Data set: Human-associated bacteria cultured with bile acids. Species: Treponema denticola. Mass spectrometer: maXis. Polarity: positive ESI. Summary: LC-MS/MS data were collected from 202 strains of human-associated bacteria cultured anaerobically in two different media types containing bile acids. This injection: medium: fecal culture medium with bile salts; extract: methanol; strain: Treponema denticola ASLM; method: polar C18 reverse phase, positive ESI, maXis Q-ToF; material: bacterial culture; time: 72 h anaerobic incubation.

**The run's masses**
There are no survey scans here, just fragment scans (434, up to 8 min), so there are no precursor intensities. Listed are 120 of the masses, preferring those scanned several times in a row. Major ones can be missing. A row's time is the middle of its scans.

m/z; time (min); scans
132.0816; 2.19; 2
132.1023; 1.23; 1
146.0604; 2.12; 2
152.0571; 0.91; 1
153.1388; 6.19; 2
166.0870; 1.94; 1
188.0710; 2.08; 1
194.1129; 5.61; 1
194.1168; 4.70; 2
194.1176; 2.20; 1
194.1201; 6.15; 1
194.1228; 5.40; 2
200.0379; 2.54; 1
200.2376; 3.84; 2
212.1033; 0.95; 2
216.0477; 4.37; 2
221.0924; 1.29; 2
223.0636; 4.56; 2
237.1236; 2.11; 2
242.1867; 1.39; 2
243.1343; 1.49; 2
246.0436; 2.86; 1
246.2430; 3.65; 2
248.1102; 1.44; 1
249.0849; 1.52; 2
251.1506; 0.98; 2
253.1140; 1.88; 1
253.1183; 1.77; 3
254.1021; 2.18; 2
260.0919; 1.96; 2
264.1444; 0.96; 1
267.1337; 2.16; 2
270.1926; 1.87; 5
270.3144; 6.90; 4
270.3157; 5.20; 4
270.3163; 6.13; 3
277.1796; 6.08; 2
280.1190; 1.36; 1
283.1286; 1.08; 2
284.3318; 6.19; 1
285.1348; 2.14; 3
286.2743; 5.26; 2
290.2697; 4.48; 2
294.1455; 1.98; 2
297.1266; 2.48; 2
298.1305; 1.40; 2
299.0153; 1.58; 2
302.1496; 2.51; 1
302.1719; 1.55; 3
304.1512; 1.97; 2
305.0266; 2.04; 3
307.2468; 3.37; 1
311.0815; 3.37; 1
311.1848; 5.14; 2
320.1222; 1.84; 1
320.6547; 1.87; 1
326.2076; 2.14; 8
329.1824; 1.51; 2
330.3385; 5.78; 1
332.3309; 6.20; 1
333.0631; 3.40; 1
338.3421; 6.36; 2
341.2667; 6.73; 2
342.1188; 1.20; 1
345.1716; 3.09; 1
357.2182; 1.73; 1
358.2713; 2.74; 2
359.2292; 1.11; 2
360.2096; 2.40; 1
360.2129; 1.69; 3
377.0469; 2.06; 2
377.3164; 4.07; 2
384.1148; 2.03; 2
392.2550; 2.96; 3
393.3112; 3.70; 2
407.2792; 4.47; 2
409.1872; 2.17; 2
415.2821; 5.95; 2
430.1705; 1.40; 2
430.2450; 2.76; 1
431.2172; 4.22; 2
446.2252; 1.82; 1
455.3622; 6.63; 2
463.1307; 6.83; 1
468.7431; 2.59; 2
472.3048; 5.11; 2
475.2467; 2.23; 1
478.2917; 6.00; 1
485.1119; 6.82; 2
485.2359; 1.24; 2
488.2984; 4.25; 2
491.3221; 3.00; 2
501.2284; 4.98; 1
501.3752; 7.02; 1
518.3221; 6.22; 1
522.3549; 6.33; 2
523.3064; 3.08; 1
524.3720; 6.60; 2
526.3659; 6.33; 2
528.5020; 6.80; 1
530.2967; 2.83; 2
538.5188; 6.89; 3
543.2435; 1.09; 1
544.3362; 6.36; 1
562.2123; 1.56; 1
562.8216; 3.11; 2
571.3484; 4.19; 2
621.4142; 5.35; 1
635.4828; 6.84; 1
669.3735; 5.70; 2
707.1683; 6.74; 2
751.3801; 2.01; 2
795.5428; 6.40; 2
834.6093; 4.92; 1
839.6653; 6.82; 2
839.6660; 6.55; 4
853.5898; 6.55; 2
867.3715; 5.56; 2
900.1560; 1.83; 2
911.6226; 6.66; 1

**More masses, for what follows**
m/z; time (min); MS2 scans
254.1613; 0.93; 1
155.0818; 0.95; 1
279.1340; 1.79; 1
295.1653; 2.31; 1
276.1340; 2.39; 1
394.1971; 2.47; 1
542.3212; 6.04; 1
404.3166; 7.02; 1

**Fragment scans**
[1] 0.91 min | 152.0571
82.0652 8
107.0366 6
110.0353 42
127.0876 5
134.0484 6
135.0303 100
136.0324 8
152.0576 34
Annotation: [M+H]+, C5H5N5O, Nc1nc(=O)c2[nH]cnc2[nH]1, guanine [level 2]. (Organoheterocyclic compounds > Imidazopyrimidines).
Peaks: 110.0353: C4H4N3O+ loss of CH2N2; 135.0303: C5H3N4O+ loss of NH3; 152.0576: precursor

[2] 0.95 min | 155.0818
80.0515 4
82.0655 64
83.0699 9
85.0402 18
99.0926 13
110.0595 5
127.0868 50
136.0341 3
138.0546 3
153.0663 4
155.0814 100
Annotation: Likely Cyclo-prolylglycine, O=C1NCC(=O)N2CCCC12 or a close isomer (C7H10N2O2, [M+H]+). Likely class: Carboxylic acids and derivatives.
Peaks: 82.0655: C5H8N+ loss of C2H3NO2; 85.0402: C3H5N2O+ loss of C4H6O; 99.0926: C5H11N2+ loss of C2O2; 110.0595: C6H8NO+ loss of CH3NO; 127.0868: C6H11N2O+ loss of CO; 138.0546: C7H8NO2+ loss of NH3; 155.0814: precursor

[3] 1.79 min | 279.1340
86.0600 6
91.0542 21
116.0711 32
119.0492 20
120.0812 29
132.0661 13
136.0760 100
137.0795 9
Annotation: Formula C14H18N2O4, ion [M+H]+. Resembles tyrosyl-proline (NC(Cc1ccc(O)cc1)C(=O)N1CCCC1C(=O)O) but not peak for peak; possibly an isomer. Compound class: Organic acids and derivatives / Carboxylic acids and derivatives.
Peaks: 91.0542: C7H7+; 116.0711: C5H10NO2+; 119.0492: C8H7O+; 120.0812: C8H10N+; 132.0661: C5H10NO3+; 136.0760: C8H10NO+

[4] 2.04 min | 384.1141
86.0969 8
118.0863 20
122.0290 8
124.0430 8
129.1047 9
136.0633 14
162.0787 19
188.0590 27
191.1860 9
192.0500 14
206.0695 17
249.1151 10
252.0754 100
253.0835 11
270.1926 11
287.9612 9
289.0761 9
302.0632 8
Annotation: Tentatively S-N6-succinyladenosine, O=C(O)CC(Nc1ncnc2c1ncn2C1OC(CO)C(O)C1O)C(=O)O (C14H17N5O8, [M+H]+).
Possible structures for C14H17N5O8 [M+H]+ (probability): S-N6-succinyladenosine, O=C(O)CC(Nc1ncnc2c1ncn2C1OC(CO)C(O)C1O)C(=O)O, p=63%; O=C(O)CN(CC(=O)O)c1ncnc2c1ncn2C1OC(CO)C(O)C1O, p=4%; not listed, p=33%
Peaks: 86.0969: C5H12N+; 118.0863: C5H12NO2+; 136.0633: C7H8N2O+•; 162.0787: C9H10N2O+•; 188.0590: C10H8N2O2+•; 192.0500: C6H10NO6+; 206.0695: C10H10N2O3+•; 252.0754: C11H12N2O5+•; 253.0835: C11H13N2O5+; 302.0632: C10H12N3O8+ loss of C4H6N2

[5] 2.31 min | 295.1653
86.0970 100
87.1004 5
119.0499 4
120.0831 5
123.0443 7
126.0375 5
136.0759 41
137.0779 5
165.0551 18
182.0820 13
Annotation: Tentatively H-Leu-Tyr-OH, CC(C)CC(N)C(=O)NC(Cc1ccc(O)cc1)C(=O)O or a related isomer (C15H22N2O4, [M+H]+).
Peaks: 86.0970: C5H12N+; 119.0499: C8H7O+; 123.0443: C7H7O2+; 136.0759: C8H10NO+; 165.0551: C9H9O3+; 182.0820: C9H12NO3+

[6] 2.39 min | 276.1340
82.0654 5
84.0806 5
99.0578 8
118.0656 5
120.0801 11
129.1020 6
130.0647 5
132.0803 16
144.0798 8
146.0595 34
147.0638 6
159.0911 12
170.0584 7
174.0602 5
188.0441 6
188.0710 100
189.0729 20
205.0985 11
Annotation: Tentatively Alanyl-tryptophan, CC(N)C(=O)NC(Cc1c[nH]c2ccccc12)C(=O)O or a related isomer (C14H17N3O3, [M+H]+). Likely class: Carboxylic acids and derivatives.
Peaks: 82.0654: C5H8N+; 84.0806: C5H10N+; 118.0656: C8H8N+; 120.0801: C8H10N+; 129.1020: C6H13N2O+; 130.0647: C9H8N+; 132.0803: C9H10N+; 146.0595: C9H8NO+; 159.0911: C10H11N2+; 188.0710: C11H10NO2+ loss of C3H8N2O; 205.0985: C11H13N2O2+ loss of C3H5NO

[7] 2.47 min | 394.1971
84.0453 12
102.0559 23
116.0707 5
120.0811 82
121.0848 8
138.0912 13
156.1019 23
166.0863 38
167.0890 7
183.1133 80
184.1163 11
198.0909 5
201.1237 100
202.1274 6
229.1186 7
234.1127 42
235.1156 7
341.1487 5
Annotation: Tentative: Glu-Val-Phe (C19H27N3O6, [M+H]+), OC(=O)C(Cc1ccccc1)NC(=O)C(NC(=O)C(N)CCC(=O)O)C(C)C, or a close isomer. Belongs to Polypeptides.
Peaks: 84.0453: C4H6NO+; 102.0559: C4H8NO2+; 120.0811: C8H10N+; 138.0912: C8H12NO+; 156.1019: C8H14NO2+; 166.0863: C9H12NO2+; 183.1133: C9H15N2O2+; 201.1237: C9H17N2O3+; 229.1186: C10H17N2O4+

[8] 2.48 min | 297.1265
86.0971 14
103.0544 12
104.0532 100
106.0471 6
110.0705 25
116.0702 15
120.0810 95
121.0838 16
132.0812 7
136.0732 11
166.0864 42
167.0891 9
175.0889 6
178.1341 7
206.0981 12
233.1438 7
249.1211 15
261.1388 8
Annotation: Likely H-Met-Phe-OH, CSCCC(N)C(=O)NC(Cc1ccccc1)C(=O)O or a close isomer (C14H20N2O3S, [M+H]+). Likely class: Carboxylic acids and derivatives.
Possible structures for C14H20N2O3S [M+H]+ (probability): H-Met-Phe-OH, CSCCC(N)C(=O)NC(Cc1ccccc1)C(=O)O, p=47%; not listed, p=53%
Peaks: 86.0971: C5H12N+; 103.0544: C8H7+; 104.0532: C4H10NS+; 116.0702: C5H10NO2+; 120.0810: C8H10N+; 132.0812: C9H10N+; 166.0864: C9H12NO2+

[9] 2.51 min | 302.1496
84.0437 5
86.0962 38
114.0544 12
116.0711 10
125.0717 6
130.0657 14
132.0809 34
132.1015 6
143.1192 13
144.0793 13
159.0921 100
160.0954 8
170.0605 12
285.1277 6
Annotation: Likely trp-pro, NC(Cc1c[nH]c2ccccc12)C(=O)N1CCCC1C(=O)O or a close isomer (C16H19N3O3, [M+H]+). Likely class: Carboxylic acids and derivatives.
Peaks: 84.0437: C4H6NO+; 86.0962: C5H12N+; 114.0544: C5H8NO2+; 116.0711: C5H10NO2+; 125.0717: C6H9N2O+; 130.0657: C9H8N+; 132.0809: C9H10N+; 132.1015: C6H14NO2+; 159.0921: C10H11N2+; 170.0605: C11H8NO+

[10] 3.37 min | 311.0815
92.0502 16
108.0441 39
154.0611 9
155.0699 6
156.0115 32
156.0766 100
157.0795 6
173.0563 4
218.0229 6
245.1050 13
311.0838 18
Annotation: [M+H]+ of C12H14N4O4S, probably Sulfadimethoxine, COc1cc(NS(=O)(=O)c2ccc(N)cc2)nc(OC)n1. Likely class: Benzene and substituted derivatives.
Possible structures for C12H14N4O4S [M+H]+ (probability): Sulfadimethoxine, COc1cc(NS(=O)(=O)c2ccc(N)cc2)nc(OC)n1, p=77%; sulphamoprine, COc1cc(OC)nc(NS(=O)(=O)c2ccc(N)cc2)n1, p=9%; Sulfadoxine, COc1ncnc(NS(=O)(=O)c2ccc(N)cc2)c1OC, p=5%; not listed, p=9%
Peaks: 92.0502: C6H6N+; 108.0441: C6H6NO+; 154.0611: C6H8N3O2+; 155.0699: C8H11O3+; 156.0115: C6H6NO2S+; 156.0766: C6H10N3O2+; 173.0563: C6H9N2O4+; 218.0229: C6H8N3O4S+ loss of C6H7N; 245.1050: C12H13N4O2+ loss of H2O2S; 311.0838: precursor

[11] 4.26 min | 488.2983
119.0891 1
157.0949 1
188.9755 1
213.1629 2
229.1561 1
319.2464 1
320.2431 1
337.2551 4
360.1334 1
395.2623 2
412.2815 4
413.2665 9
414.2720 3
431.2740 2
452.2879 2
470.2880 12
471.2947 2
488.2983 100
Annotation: Likely glycocholic acid, CC(CCC(=O)NCC(=O)O)C1CCC2C3C(O)CC4CC(O)CCC4(C)C3CC(O)C12C or a close isomer (C26H43NO6, [M+Na]+). Likely class: Steroids and steroid derivatives.
Possible structures for C26H43NO6 [M+Na]+ (probability): glycocholic acid, CC(CCC(=O)NCC(=O)O)C1CCC2C3C(O)CC4CC(O)CCC4(C)C3CC(O)C12C, p=17%; CC(CCC(=O)NCC(=O)O)C1CCC2C3CC(O)C4CC(O)CCC4(C)C3CC(O)C12C, p=5%; CNC(=O)OC1CCC2(C)C(C1)CC(O)C1C2CC(O)C2(C)C(C(C)CCC(=O)O)CCC12, p=5%; CC(CCC(=O)NCC(=O)O)C1CCC2C3(O)CCC4CC(O)CCC4(C)C3CC(O)C12C, p=4%; not listed, p=69%
Peaks: 213.1629: C16H21+; 229.1561: C14H22NaO+; 319.2464: C17H35O5+; 320.2431: C16H34NO5+; 412.2815: C24H39NNaO3+ loss of C2H4O3; 413.2665: C24H38NaO4+ loss of C2H5NO2; 470.2880: C26H41NNaO5+ loss of H2O; 471.2947: C26H42NNaO5+•; 488.2983: precursor

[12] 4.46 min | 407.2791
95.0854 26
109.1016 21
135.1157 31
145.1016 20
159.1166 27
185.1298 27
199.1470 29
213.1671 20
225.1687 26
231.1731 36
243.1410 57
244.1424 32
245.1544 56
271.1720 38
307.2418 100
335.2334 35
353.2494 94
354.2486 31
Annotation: Tentatively 3-alpha-7-beta-12-keto, CC(CCC(=O)O)C1CCC2C3C(O)CC4CC(O)CCC4(C)C3CC(=O)C12C (C24H38O5, [M+H]+). Some main peaks are unassigned, so the spectrum may be mixed.

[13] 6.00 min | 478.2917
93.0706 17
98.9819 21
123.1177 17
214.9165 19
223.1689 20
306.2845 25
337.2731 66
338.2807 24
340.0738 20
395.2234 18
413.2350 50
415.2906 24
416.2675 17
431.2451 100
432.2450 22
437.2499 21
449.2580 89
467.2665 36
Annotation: [M+H]+ of LPE 18:2, C23H44NO7P (rule-based lipid annotation).
Peaks: 93.0706: C7H9+; 123.1177: C9H15+; 223.1689: C14H23O2+; 337.2731: C21H37O3+; 338.2807: C17H41NO3P+; 395.2234: C21H34NO4P+•; 413.2350: C21H36NO5P+•; 431.2451: C21H38NO6P+•

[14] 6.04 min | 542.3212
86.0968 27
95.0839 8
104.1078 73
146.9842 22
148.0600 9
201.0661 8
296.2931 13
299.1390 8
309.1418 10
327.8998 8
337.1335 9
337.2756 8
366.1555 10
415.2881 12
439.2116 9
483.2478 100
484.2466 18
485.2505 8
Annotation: Tentatively the lipid LPC 18:2 (C26H50NO7P, [M+Na]+).
Peaks: 86.0968: C5H12N+; 104.1078: C5H14NO+; 146.9842: C4H4O4P+; 148.0600: C5H10NO4+; 201.0661: C7H15NaO3P+; 299.1390: C13H25NaO4P+; 337.2756: C21H37O3+; 483.2478: C23H41NaO7P+ loss of C3H9N; 484.2466: C22H40NNaO7P+ loss of C4H10

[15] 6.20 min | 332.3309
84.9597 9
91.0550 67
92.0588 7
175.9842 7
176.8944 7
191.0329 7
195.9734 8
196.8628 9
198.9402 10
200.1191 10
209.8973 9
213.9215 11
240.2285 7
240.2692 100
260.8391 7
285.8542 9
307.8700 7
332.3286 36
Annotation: Tentatively Benzyl-dimethyl-tetradecylammonium, CCCCCCCCCCCCCC[N+](C)(C)Cc1ccccc1 or a related isomer (C23H42N, [M]+). Likely class: Benzene and substituted derivatives.
Peaks: 91.0550: C7H7+; 240.2692: C16H34N+ loss of C7H8; 332.3286: precursor

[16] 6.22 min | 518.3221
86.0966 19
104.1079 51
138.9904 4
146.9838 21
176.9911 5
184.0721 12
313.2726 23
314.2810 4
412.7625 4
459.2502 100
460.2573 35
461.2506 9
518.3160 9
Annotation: [M+Na]+ of C24H50NO7P. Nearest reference: LPC 16:0; the fit is partial. Compound class: lysophosphatidylcholine.
Peaks: 86.0966: C5H12N+; 104.1079: C5H14NO+; 146.9838: C4H4O4P+; 313.2726: C19H37O3+; 459.2502: C21H41NaO7P+ loss of C3H9N; 518.3160: precursor

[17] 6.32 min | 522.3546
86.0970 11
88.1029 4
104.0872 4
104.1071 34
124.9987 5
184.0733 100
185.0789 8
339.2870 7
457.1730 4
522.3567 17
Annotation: Lipid: LPC 18:1 (C26H52NO7P, [M+H]+).
Peaks: 86.0970: C5H12N+; 104.1071: C5H14NO+; 184.0733: C5H15NO4P+; 522.3567: precursor

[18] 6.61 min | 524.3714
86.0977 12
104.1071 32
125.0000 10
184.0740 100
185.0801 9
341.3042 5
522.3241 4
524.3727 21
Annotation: Fragments are those of a lysophosphatidylcholine. Mass fits LPC 18:0, C26H54NO7P, as [M+H]+.
Peaks: 104.1071: C5H14NO+; 125.0000: C2H6O4P+; 184.0740: C5H15NO4P+; 341.3042: C21H41O3+; 524.3727: precursor

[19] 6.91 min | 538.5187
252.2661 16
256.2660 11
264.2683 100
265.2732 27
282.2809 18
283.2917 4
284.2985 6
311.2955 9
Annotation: ceramide; Cer 18:1;O2/16:0; C34H67NO3; [M+H]+.
Peaks: 264.2683: C18H34N+; 282.2809: C18H36NO+; 311.2955: C20H39O2+

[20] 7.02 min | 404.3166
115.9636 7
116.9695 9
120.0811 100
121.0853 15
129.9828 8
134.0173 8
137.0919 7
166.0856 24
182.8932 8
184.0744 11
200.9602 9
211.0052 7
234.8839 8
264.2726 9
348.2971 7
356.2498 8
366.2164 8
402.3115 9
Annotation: Tentatively Phe-C16:0, CCCCCCCCCCCCCCCC(=O)NC(Cc1ccccc1)C(=O)O or a related isomer (C25H41NO3, [M+H]+). Likely class: Carboxylic acids and derivatives.
Peaks: 120.0811: C8H10N+; 166.0856: C9H12NO2+

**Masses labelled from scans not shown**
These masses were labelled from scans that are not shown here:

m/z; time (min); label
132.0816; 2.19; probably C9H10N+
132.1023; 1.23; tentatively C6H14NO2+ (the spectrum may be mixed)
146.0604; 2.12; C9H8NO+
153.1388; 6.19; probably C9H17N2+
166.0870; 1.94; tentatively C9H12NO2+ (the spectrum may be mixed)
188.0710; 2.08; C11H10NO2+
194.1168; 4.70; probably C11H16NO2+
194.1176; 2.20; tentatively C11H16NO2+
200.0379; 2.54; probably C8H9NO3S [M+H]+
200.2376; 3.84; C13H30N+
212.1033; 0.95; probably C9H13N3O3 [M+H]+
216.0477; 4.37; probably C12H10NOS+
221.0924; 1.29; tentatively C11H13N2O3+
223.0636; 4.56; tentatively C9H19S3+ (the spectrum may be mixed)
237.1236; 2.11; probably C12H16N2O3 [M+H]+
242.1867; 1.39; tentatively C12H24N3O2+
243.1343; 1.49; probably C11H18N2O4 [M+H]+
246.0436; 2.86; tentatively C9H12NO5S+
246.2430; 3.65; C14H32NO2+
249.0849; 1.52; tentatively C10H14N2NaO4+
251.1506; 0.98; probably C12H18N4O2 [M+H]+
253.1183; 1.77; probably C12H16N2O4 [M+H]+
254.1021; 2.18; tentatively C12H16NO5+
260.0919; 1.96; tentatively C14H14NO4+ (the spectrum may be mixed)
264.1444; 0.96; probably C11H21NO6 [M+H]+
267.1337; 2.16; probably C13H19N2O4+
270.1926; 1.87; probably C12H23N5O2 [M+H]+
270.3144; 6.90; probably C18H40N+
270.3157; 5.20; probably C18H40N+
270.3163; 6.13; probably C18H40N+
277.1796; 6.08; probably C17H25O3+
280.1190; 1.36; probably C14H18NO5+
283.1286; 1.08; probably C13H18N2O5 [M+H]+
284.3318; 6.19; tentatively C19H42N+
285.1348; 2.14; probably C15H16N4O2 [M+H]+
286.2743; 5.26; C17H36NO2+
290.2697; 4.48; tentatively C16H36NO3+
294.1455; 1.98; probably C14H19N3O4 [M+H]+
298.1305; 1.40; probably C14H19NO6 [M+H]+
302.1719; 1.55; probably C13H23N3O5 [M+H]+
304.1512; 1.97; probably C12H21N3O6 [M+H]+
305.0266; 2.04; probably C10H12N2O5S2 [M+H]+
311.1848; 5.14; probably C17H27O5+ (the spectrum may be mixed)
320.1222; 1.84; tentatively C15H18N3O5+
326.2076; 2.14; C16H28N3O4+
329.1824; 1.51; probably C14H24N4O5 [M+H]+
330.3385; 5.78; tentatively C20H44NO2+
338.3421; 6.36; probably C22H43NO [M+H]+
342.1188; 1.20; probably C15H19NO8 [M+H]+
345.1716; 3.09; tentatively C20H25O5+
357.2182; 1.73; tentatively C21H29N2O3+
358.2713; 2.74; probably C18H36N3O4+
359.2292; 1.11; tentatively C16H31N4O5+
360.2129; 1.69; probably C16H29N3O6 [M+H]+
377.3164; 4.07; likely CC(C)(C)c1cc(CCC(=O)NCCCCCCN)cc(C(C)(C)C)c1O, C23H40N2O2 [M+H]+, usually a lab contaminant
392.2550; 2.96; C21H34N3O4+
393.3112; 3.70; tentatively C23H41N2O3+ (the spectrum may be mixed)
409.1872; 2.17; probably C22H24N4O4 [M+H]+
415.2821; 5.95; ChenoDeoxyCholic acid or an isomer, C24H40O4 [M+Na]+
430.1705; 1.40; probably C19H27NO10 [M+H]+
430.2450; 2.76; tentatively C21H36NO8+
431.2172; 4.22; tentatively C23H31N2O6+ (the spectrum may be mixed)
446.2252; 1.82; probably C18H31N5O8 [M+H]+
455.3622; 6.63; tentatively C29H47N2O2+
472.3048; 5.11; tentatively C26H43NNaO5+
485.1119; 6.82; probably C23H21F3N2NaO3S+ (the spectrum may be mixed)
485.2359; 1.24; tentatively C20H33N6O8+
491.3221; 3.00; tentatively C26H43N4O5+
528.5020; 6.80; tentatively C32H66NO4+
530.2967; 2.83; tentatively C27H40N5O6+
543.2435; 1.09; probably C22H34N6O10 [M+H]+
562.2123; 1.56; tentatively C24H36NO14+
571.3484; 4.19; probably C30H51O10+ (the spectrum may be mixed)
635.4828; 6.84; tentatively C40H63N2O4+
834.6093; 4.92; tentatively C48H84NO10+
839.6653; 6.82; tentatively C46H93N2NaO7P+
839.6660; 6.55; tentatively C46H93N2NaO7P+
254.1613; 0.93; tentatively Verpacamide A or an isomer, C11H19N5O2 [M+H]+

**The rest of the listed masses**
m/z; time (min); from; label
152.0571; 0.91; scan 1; putatively guanine, C5H5N5O [M+H]+
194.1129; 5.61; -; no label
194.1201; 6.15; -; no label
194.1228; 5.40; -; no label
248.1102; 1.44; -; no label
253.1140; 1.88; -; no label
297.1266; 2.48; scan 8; likely H-Met-Phe-OH or an isomer, C14H20N2O3S [M+H]+
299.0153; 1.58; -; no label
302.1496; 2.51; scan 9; likely trp-pro or an isomer, C16H19N3O3 [M+H]+
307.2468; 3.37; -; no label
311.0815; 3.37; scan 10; likely Sulfadimethoxine, C12H14N4O4S [M+H]+, often an added standard
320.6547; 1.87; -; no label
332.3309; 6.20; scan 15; tentatively Benzyl-dimethyl-tetradecylammonium or an isomer, C23H42N [M]+, usually a lab contaminant
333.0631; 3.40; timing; probably [M+Na]+ of the molecule that gives 311.0815 (likely Sulfadimethoxine), often an added standard
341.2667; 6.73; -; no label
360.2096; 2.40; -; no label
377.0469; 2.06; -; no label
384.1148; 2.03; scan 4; tentatively S-N6-succinyladenosine, C14H17N5O8 [M+H]+
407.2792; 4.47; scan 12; tentatively 3-alpha-7-beta-12-keto, C24H38O5 [M+H]+ (the spectrum may be mixed)
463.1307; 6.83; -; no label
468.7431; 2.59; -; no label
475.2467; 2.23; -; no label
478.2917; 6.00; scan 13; LPE 18:2, C23H44NO7P [M+H]+
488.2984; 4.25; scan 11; likely glycocholic acid or an isomer, C26H43NO6 [M+Na]+
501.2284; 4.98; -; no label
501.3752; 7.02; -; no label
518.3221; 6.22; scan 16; tentatively LPC 16:0 or an isomer, C24H50NO7P [M+Na]+
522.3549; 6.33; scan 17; LPC 18:1, C26H52NO7P [M+H]+
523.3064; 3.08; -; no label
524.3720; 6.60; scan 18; LPC 18:0, C26H54NO7P [M+H]+
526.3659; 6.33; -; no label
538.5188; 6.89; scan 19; Cer 18:1;O2/16:0, C34H67NO3 [M+H]+
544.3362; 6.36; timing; probably [M+Na]+ of the molecule that gives 522.3549 (LPC 18:1)
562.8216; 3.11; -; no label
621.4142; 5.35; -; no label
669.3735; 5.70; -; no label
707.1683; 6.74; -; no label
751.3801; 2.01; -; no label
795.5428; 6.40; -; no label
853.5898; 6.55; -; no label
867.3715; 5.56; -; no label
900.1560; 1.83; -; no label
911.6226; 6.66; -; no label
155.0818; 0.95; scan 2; likely Cyclo-prolylglycine or an isomer, C7H10N2O2 [M+H]+
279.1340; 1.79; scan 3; tentatively tyrosyl-proline or an isomer, C14H18N2O4 [M+H]+
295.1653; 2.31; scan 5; tentatively H-Leu-Tyr-OH or an isomer, C15H22N2O4 [M+H]+
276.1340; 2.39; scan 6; tentatively Alanyl-tryptophan or an isomer, C14H17N3O3 [M+H]+
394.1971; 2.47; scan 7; tentatively Glu-Val-Phe or an isomer, C19H27N3O6 [M+H]+
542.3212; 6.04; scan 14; tentatively LPC 18:2, C26H50NO7P [M+Na]+
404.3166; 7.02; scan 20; tentatively Phe-C16:0 or an isomer, C25H41NO3 [M+H]+

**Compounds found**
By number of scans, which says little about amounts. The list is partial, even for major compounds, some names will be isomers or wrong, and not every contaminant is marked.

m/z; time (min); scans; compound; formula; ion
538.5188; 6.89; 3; Cer 18:1;O2/16:0; C34H67NO3; [M+H]+
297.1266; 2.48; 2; likely H-Met-Phe-OH or an isomer; C14H20N2O3S; [M+H]+
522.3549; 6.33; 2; LPC 18:1; C26H52NO7P; [M+H]+
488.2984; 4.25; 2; likely glycocholic acid or an isomer; C26H43NO6; [M+Na]+
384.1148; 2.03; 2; tentatively S-N6-succinyladenosine; C14H17N5O8; [M+H]+
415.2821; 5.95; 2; ChenoDeoxyCholic acid or an isomer; C24H40O4; [M+Na]+
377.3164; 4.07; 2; likely CC(C)(C)c1cc(CCC(=O)NCCCCCCN)cc(C(C)(C)C)c1O, usually a lab contaminant; C23H40N2O2; [M+H]+
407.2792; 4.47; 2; tentatively 3-alpha-7-beta-12-keto (the spectrum may be mixed); C24H38O5; [M+H]+
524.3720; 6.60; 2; LPC 18:0; C26H54NO7P; [M+H]+
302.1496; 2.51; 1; likely trp-pro or an isomer; C16H19N3O3; [M+H]+
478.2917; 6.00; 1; LPE 18:2; C23H44NO7P; [M+H]+
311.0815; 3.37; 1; likely Sulfadimethoxine, often an added standard; C12H14N4O4S; [M+H]+
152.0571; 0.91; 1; putatively guanine; C5H5N5O; [M+H]+
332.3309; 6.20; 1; tentatively Benzyl-dimethyl-tetradecylammonium or an isomer, usually a lab contaminant; C23H42N; [M]+
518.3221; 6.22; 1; tentatively LPC 16:0 or an isomer; C24H50NO7P; [M+Na]+
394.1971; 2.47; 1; tentatively Glu-Val-Phe or an isomer; C19H27N3O6; [M+H]+
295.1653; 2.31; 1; tentatively H-Leu-Tyr-OH or an isomer; C15H22N2O4; [M+H]+
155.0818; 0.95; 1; likely Cyclo-prolylglycine or an isomer; C7H10N2O2; [M+H]+
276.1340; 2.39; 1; tentatively Alanyl-tryptophan or an isomer; C14H17N3O3; [M+H]+
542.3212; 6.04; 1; tentatively LPC 18:2; C26H50NO7P; [M+Na]+
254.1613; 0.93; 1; tentatively Verpacamide A or an isomer; C11H19N5O2; [M+H]+
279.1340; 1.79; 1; tentatively tyrosyl-proline or an isomer; C14H18N2O4; [M+H]+
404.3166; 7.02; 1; tentatively Phe-C16:0 or an isomer; C25H41NO3; [M+H]+